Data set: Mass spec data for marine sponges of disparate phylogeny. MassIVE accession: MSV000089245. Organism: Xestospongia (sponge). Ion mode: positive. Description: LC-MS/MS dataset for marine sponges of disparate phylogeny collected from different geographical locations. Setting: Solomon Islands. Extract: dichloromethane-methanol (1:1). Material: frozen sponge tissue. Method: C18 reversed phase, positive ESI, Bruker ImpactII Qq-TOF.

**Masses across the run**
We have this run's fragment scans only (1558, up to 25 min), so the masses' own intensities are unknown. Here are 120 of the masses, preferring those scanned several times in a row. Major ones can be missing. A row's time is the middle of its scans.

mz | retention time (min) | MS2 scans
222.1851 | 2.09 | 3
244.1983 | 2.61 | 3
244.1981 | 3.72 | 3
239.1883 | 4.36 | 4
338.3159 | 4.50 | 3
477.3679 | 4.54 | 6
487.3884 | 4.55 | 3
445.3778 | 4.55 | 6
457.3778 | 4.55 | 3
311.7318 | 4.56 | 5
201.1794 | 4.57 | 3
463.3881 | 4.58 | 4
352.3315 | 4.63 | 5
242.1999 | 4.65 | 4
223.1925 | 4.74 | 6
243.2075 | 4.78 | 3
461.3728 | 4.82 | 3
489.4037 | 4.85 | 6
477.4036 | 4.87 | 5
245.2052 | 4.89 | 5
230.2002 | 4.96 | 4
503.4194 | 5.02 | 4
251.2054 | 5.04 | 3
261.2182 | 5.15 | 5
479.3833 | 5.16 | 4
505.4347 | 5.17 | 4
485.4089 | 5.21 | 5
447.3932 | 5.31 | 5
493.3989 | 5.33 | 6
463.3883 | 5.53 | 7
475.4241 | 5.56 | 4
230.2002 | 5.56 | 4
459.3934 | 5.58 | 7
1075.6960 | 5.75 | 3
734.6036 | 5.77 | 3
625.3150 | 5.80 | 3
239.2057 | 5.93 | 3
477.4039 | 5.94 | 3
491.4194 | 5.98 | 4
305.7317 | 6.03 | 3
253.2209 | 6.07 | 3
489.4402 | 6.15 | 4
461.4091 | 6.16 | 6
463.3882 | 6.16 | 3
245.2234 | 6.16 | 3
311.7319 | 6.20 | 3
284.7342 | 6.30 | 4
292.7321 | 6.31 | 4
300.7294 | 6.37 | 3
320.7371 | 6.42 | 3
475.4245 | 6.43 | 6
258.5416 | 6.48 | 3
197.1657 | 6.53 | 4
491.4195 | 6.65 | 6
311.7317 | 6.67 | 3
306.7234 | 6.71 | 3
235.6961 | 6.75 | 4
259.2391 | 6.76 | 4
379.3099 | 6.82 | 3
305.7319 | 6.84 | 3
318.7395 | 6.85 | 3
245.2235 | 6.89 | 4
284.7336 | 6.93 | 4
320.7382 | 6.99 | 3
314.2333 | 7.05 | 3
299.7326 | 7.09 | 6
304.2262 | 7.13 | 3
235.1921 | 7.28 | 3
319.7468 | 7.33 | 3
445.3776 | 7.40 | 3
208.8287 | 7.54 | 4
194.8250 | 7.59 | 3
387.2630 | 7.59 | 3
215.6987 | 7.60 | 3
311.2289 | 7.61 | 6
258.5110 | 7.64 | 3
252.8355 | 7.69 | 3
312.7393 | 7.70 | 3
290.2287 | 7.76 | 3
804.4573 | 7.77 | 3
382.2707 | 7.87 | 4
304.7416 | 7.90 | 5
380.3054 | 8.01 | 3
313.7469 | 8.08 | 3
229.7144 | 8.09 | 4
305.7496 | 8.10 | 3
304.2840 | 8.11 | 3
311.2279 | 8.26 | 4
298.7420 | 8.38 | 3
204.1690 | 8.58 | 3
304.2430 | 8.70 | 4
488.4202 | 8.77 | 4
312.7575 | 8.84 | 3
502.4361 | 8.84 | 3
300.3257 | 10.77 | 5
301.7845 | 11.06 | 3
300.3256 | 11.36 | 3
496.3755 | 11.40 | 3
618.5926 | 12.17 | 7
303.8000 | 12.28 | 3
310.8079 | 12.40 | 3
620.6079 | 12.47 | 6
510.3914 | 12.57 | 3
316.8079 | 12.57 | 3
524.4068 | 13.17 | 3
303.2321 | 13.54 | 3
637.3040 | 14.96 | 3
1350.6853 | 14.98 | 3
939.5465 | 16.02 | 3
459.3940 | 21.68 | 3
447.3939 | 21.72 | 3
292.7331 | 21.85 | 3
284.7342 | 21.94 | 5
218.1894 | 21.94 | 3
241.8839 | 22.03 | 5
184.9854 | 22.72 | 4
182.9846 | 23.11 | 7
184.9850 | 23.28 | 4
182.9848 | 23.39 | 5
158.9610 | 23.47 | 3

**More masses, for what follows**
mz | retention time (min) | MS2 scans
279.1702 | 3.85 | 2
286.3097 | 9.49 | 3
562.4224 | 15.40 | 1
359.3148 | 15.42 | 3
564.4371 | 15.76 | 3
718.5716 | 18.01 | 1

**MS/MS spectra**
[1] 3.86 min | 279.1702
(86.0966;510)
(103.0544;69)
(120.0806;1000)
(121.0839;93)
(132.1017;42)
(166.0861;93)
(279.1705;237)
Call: Tentatively H-Phe-Leu-OH, CC(C)CC(NC(=O)C(N)Cc1ccccc1)C(=O)O or a related isomer (C15H22N2O3, [M+H]+). Confidence 0.55.
Annotated peaks: 279.1705 = precursor; 166.0861 = C9H12NO2+; 132.1017 = C6H14NO2+; 103.0544 = C8H7+; 86.0966 = C5H12N+

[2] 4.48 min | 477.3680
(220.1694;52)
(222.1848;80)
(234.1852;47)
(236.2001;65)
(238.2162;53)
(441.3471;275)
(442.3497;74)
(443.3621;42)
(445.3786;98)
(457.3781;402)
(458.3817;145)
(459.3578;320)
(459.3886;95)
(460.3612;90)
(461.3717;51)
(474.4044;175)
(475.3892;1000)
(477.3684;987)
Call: Ion C28H49N2O4+, likely [M+H]+ of C28H48N2O4; structure open.

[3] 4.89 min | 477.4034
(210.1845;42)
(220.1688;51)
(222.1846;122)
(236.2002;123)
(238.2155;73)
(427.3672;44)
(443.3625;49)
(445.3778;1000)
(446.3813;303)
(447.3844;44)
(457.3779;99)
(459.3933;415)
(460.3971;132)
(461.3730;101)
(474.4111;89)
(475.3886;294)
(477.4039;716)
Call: Ion C29H53N2O3+, likely [M+H]+ of C29H52N2O3; structure open. Confidence 0.99.
Annotated peaks: 477.4039 = precursor; 461.3730 = C28H49N2O3+ loss of CH4; 459.3933 = C29H51N2O2+ loss of H2O; 445.3778 = C28H49N2O2+ loss of CH4O; 443.3625 = C28H47N2O2+; 427.3672 = C28H47N2O+; 238.2155 = C15H28NO+; 236.2002 = C15H26NO+; 222.1846 = C14H24NO+; 220.1688 = C14H22NO+; 210.1845 = C13H24NO+

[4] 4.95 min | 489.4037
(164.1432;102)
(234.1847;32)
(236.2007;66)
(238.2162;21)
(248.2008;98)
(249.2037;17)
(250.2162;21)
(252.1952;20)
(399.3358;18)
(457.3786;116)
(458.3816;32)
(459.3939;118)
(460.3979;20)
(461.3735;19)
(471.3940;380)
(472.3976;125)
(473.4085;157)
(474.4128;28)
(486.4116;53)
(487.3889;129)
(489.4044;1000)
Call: Ion C30H53N2O3+, likely [M+H]+ of C30H52N2O3; structure open. Confidence 0.94.
Annotated peaks: 489.4044 = precursor; 471.3940 = C30H51N2O2+ loss of H2O; 461.3735 = C28H49N2O3+ loss of C2H4; 459.3939 = C29H51N2O2+ loss of CH2O; 457.3786 = C29H49N2O2+ loss of CH4O; 399.3358 = C26H43N2O+ loss of C4H10O2; 252.1952 = C15H26NO2+; 250.2162 = C16H28NO+; 248.2008 = C16H26NO+; 238.2162 = C15H28NO+; 236.2007 = C15H26NO+; 234.1847 = C15H24NO+; 164.1432 = C11H18N+

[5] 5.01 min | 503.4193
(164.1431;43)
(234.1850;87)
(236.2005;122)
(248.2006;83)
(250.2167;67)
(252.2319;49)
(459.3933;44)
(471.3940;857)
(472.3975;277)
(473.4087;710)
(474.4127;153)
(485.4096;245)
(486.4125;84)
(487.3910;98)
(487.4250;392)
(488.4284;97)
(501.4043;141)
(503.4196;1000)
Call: Ion C31H55N2O3+, likely [M+H]+ of C31H54N2O3; structure open. Confidence 0.87.
Annotated peaks: 503.4196 = precursor; 487.3910 = C30H51N2O3+ loss of CH4; 485.4096 = C31H53N2O2+ loss of H2O; 473.4087 = C30H53N2O2+ loss of CH2O; 471.3940 = C30H51N2O2+ loss of CH4O; 459.3933 = C29H51N2O2+ loss of C2H4O; 252.2319 = C16H30NO+; 250.2167 = C16H28NO+; 248.2006 = C16H26NO+; 236.2005 = C15H26NO+; 234.1850 = C15H24NO+; 164.1431 = C11H18N+

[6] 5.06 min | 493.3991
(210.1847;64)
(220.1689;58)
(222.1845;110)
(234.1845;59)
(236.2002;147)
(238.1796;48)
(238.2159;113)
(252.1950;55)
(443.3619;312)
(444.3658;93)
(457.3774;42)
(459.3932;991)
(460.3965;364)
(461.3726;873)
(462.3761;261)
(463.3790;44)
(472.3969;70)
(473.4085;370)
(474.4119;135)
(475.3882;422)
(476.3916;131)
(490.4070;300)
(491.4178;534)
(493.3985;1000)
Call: Ion C29H53N2O4+, likely [M+H]+ of C29H52N2O4; structure open.

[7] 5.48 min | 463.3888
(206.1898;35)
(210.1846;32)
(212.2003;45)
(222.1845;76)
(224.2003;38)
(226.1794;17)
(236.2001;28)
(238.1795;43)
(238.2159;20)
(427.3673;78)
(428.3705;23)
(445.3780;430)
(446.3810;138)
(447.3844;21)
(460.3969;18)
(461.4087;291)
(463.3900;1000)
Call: Ion C28H51N2O3+, likely [M+H]+ of C28H50N2O3; structure open. Confidence 0.96.
Annotated peaks: 463.3900 = precursor; 445.3780 = C28H49N2O2+ loss of H2O; 427.3673 = C28H47N2O+ loss of 2 H2O; 238.2159 = C15H28NO+; 238.1795 = C14H24NO2+; 236.2001 = C15H26NO+; 226.1794 = C13H24NO2+; 224.2003 = C14H26NO+; 222.1845 = C14H24NO+; 212.2003 = C13H26NO+; 210.1846 = C13H24NO+; 206.1898 = C14H24N+

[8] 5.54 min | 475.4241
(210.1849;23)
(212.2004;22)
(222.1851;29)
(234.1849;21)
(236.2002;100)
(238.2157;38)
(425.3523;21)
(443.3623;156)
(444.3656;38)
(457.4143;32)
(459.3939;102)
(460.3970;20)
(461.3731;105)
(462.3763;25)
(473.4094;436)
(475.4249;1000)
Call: Ion C30H55N2O2+, likely [M+H]+ of C30H54N2O2; structure open.

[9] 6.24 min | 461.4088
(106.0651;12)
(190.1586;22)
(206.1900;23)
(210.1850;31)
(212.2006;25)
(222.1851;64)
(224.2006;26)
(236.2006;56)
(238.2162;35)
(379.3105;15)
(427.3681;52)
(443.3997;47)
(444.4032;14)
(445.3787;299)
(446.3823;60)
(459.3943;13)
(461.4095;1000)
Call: Ion C29H53N2O2+, likely [M+H]+ of C29H52N2O2; structure open. Confidence 0.82.
Annotated peaks: 461.4095 = precursor; 445.3787 = C28H49N2O2+ loss of CH4; 443.3997 = C29H51N2O+ loss of H2O; 427.3681 = C28H47N2O+; 238.2162 = C15H28NO+; 236.2006 = C15H26NO+; 224.2006 = C14H26NO+; 222.1851 = C14H24NO+; 212.2006 = C13H26NO+; 210.1850 = C13H24NO+; 206.1900 = C14H24N+; 106.0651 = C7H8N+

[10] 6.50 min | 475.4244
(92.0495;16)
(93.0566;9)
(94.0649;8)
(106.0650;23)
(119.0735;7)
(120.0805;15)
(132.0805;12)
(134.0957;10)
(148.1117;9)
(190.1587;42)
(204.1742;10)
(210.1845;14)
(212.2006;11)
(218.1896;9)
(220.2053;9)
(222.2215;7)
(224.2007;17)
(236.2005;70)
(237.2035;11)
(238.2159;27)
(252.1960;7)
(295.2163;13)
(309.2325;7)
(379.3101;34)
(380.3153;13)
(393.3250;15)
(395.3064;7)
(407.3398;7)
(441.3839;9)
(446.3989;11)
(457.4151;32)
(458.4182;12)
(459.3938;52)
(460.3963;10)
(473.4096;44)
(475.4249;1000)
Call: Ion C30H55N2O2+, likely [M+H]+ of C30H54N2O2; structure open. Confidence 0.84.
Annotated peaks: 475.4249 = precursor; 459.3938 = C29H51N2O2+ loss of CH4; 457.4151 = C30H53N2O+ loss of H2O; 446.3989 = C29H52NO2+ loss of CH3N; 441.3839 = C29H49N2O+; 252.1960 = C15H26NO2+; 238.2159 = C15H28NO+; 236.2005 = C15H26NO+; 224.2007 = C14H26NO+; 222.2215 = C15H28N+; 220.2053 = C15H26N+; 218.1896 = C15H24N+; 212.2006 = C13H26NO+; 210.1845 = C13H24NO+; 204.1742 = C14H22N+; 148.1117 = C10H14N+; 134.0957 = C9H12N+; 132.0805 = C9H10N+; 106.0650 = C7H8N+; 94.0649 = C6H8N+; 92.0495 = C6H6N+

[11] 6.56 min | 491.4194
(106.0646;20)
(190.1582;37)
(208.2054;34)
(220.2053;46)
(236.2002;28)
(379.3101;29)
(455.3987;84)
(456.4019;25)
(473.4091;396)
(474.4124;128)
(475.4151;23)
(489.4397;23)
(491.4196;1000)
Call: Ion C30H55N2O3+, likely [M+H]+ of C30H54N2O3; structure open. Confidence 0.79.
Annotated peaks: 491.4196 = precursor; 473.4091 = C30H53N2O2+ loss of H2O; 455.3987 = C30H51N2O+ loss of 2 H2O; 236.2002 = C15H26NO+; 220.2053 = C15H26N+; 208.2054 = C14H26N+; 106.0646 = C7H8N+

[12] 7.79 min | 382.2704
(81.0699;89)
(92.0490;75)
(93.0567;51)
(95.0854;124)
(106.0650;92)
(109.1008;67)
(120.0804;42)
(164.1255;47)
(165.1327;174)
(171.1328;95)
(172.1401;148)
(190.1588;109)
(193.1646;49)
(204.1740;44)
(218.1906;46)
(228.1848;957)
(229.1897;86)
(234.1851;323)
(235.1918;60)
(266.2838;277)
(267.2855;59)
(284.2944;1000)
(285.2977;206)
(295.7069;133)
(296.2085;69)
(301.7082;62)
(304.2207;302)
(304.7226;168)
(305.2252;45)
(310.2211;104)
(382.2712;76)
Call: Probably SPBP 18:0;O2, C18H40NO5P, as [M+H]+.

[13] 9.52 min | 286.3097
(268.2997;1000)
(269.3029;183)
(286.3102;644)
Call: Tentatively 1-aminooctadecan-4-ol, CCCCCCCCCCCCCCC(O)CCCN or a related isomer (C18H39NO, [M+H]+). Confidence 0.53.
Annotated peaks: 286.3102 = precursor; 268.2997 = C18H38N+ loss of H2O

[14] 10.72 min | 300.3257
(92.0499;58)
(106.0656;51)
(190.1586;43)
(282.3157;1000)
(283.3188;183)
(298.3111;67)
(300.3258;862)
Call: Ion C19H42NO+, likely [M+H]+ of C19H41NO; structure open. Confidence 0.99.
Annotated peaks: 300.3258 = precursor; 282.3157 = C19H40N+ loss of H2O

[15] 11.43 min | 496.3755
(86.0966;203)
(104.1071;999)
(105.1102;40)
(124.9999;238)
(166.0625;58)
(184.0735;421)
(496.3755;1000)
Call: Probably LPC O-17:0, C25H54NO6P, as [M+H]+. Confidence 0.79.
Annotated peaks: 496.3755 = precursor; 184.0735 = C5H15NO4P+; 166.0625 = C5H13NO3P+; 124.9999 = C2H6O4P+; 104.1071 = C5H14NO+; 86.0966 = C5H12N+

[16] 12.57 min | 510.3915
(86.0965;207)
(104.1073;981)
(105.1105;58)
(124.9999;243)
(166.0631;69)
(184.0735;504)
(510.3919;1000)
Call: C26H56NO6P, seen as [M+H]+: LPC O-18:0.
Annotated peaks: 510.3919 = precursor; 184.0735 = C5H15NO4P+; 166.0631 = C5H13NO3P+; 124.9999 = C2H6O4P+; 104.1073 = C5H14NO+; 86.0965 = C5H12N+

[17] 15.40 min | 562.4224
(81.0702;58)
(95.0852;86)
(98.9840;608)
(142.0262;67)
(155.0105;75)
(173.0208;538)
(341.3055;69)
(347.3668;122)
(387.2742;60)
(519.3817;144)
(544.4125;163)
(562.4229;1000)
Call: A weak lead: LPE O-25:2, C30H60NO6P, [M+H]+. Confidence 0.69.
Annotated peaks: 562.4229 = precursor; 544.4125 = C30H59NO5P+ loss of H2O; 519.3817 = C28H56O6P+ loss of C2H5N; 347.3668 = C25H47+; 341.3055 = C21H41O3+; 173.0208 = C3H10O6P+; 155.0105 = C3H8O5P+; 142.0262 = C2H9NO4P+; 98.9840 = H4O4P+; 95.0852 = C7H11+; 81.0702 = C6H9+

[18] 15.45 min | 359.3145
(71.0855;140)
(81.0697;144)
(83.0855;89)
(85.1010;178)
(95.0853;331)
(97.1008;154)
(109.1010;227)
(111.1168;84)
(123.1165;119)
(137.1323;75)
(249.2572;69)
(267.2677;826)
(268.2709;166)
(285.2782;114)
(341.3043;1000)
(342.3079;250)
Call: [M+H]+ of C21H42O4. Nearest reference: MG 18:0; the fit is partial. The spectrum gives chain length, not branching or attachment site.
Annotated peaks: 341.3043 = C21H41O3+ loss of H2O; 285.2782 = C18H37O2+ loss of C3H6O2; 267.2677 = C18H35O+ loss of C3H8O3; 249.2572 = C18H33+; 137.1323 = C10H17+; 123.1165 = C9H15+; 111.1168 = C8H15+; 109.1010 = C8H13+; 97.1008 = C7H13+; 95.0853 = C7H11+; 85.1010 = C6H13+; 83.0855 = C6H11+; 81.0697 = C6H9+; 71.0855 = C5H11+

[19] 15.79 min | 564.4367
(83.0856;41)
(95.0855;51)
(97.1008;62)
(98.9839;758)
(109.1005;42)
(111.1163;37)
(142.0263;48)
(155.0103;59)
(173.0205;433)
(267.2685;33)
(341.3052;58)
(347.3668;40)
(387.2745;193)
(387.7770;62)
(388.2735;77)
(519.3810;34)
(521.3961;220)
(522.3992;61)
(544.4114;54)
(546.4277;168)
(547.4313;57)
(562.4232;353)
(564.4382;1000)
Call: A weak lead: LPE O-25:1, C30H62NO6P, [M+H]+. Confidence 0.56.
Annotated peaks: 564.4382 = precursor; 546.4277 = C30H61NO5P+ loss of H2O; 521.3961 = C28H58O6P+ loss of C2H5N; 519.3810 = C28H56O6P+ loss of C2H7N; 347.3668 = C25H47+; 341.3052 = C21H41O3+; 267.2685 = C18H35O+; 173.0205 = C3H10O6P+; 155.0103 = C3H8O5P+; 142.0263 = C2H9NO4P+; 111.1163 = C8H15+; 109.1005 = C8H13+; 98.9839 = H4O4P+; 97.1008 = C7H13+; 95.0855 = C7H11+; 83.0856 = C6H11+

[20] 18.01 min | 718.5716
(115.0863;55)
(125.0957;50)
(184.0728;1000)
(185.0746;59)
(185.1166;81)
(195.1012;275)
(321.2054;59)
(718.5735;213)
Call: [M+H]+ of PC O-32:1, C40H80NO7P (rule-based lipid annotation). Sum composition; the individual chains are not resolved.
Annotated peaks: 718.5735 = precursor; 321.2054 = C19H29O4+; 195.1012 = C11H15O3+; 185.1166 = C10H17O3+; 184.0728 = C5H15NO4P+; 125.0957 = C8H13O+

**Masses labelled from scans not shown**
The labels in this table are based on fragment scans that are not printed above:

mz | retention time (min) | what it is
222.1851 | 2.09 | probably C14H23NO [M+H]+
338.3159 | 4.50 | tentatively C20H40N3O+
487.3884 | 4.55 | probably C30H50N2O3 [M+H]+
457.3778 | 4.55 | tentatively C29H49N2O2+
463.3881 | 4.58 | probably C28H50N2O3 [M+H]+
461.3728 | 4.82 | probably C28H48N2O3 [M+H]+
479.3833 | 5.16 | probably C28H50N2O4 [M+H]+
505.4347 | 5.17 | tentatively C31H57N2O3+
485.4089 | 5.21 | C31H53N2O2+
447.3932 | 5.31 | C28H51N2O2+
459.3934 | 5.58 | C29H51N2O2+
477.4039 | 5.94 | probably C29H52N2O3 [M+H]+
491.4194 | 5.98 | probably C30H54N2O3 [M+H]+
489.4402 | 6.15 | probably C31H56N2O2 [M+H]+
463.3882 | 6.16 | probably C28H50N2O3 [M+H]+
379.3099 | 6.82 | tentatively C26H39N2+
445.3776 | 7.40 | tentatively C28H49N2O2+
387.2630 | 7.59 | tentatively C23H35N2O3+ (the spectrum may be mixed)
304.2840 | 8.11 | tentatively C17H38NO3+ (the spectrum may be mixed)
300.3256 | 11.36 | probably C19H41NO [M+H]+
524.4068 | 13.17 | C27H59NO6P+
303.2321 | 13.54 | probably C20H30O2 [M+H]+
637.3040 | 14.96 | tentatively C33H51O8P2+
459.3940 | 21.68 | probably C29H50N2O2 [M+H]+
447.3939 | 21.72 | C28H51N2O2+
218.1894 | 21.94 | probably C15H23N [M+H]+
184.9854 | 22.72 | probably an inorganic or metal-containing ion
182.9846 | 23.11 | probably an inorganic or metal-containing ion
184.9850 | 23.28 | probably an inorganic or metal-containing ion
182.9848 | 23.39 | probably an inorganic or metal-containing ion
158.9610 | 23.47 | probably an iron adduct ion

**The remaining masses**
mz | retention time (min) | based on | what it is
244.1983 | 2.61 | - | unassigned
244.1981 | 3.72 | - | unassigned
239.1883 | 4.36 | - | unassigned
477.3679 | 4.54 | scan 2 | probably C28H48N2O4 [M+H]+
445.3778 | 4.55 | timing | probably [M+H-H2O]+ of the molecule that gives 463.3881 (C28H50N2O3)
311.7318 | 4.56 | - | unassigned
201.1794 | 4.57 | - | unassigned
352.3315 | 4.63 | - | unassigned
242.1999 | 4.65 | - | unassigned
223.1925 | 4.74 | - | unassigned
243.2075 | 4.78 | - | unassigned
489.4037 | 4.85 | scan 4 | probably C30H52N2O3 [M+H]+
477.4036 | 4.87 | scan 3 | probably C29H52N2O3 [M+H]+
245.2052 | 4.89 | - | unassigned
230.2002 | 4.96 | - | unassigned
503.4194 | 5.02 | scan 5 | probably C31H54N2O3 [M+H]+
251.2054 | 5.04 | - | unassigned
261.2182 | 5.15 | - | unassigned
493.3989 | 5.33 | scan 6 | probably C29H52N2O4 [M+H]+
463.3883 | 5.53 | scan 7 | probably C28H50N2O3 [M+H]+
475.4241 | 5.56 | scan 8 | probably C30H54N2O2 [M+H]+
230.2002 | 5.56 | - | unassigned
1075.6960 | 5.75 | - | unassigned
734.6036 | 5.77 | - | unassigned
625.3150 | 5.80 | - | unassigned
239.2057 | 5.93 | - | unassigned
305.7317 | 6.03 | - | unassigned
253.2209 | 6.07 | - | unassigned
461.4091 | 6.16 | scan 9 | probably C29H52N2O2 [M+H]+
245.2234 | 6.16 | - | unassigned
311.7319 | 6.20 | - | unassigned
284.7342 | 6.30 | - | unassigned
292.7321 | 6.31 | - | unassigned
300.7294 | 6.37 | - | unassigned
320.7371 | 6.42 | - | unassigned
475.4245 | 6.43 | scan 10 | probably C30H54N2O2 [M+H]+
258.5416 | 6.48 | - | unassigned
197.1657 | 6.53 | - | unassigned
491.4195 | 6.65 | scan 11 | probably C30H54N2O3 [M+H]+
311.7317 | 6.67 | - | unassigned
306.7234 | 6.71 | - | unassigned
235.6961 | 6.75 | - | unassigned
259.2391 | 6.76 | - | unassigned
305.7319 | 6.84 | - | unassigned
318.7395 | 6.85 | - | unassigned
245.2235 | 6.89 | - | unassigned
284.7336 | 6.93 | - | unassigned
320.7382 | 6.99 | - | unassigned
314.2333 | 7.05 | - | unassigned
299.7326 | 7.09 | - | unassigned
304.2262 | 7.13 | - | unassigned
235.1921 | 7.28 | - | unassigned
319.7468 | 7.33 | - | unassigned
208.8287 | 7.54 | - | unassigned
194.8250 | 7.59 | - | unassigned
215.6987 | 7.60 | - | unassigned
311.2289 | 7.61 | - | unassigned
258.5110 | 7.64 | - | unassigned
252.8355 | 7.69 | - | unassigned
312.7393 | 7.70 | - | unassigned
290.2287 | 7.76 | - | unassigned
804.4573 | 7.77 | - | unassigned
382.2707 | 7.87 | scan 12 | likely SPBP 18:0;O2, C18H40NO5P [M+H]+
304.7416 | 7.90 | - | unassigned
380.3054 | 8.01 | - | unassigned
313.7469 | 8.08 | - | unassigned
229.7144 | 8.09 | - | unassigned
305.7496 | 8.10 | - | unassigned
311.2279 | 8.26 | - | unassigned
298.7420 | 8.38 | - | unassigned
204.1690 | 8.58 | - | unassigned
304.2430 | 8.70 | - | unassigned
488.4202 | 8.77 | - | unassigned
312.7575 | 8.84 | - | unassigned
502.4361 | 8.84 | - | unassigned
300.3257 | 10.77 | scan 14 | probably C19H41NO [M+H]+
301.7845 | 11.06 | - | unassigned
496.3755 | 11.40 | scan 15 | likely LPC O-17:0, C25H54NO6P [M+H]+
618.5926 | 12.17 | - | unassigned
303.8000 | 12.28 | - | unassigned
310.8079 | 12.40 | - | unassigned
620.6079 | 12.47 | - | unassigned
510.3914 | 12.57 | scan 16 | putatively LPC O-18:0, C26H56NO6P [M+H]+
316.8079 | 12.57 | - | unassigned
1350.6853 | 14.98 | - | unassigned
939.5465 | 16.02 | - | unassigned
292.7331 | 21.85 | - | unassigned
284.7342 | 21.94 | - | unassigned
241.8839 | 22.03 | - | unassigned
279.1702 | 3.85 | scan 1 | tentatively H-Phe-Leu-OH or an isomer, C15H22N2O3 [M+H]+
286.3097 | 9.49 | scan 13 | tentatively 1-aminooctadecan-4-ol or an isomer, C18H39NO [M+H]+
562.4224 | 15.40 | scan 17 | tentatively LPE O-25:2, C30H60NO6P [M+H]+
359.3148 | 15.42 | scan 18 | tentatively MG 18:0 or an isomer, C21H42O4 [M+H]+
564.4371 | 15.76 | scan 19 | tentatively LPE O-25:1, C30H62NO6P [M+H]+
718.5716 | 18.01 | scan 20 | PC O-32:1, C40H80NO7P [M+H]+

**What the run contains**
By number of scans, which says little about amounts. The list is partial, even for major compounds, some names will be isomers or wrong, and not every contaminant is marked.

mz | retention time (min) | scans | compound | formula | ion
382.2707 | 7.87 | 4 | likely SPBP 18:0;O2 | C18H40NO5P | [M+H]+
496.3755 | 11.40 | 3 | likely LPC O-17:0 | C25H54NO6P | [M+H]+
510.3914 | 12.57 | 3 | putatively LPC O-18:0 | C26H56NO6P | [M+H]+
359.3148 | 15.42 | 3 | tentatively MG 18:0 or an isomer | C21H42O4 | [M+H]+
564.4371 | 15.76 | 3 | tentatively LPE O-25:1 | C30H62NO6P | [M+H]+
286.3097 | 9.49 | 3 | tentatively 1-aminooctadecan-4-ol or an isomer | C18H39NO | [M+H]+
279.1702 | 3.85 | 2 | tentatively H-Phe-Leu-OH or an isomer | C15H22N2O3 | [M+H]+
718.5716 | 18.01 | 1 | PC O-32:1 | C40H80NO7P | [M+H]+
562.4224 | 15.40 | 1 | tentatively LPE O-25:2 | C30H60NO6P | [M+H]+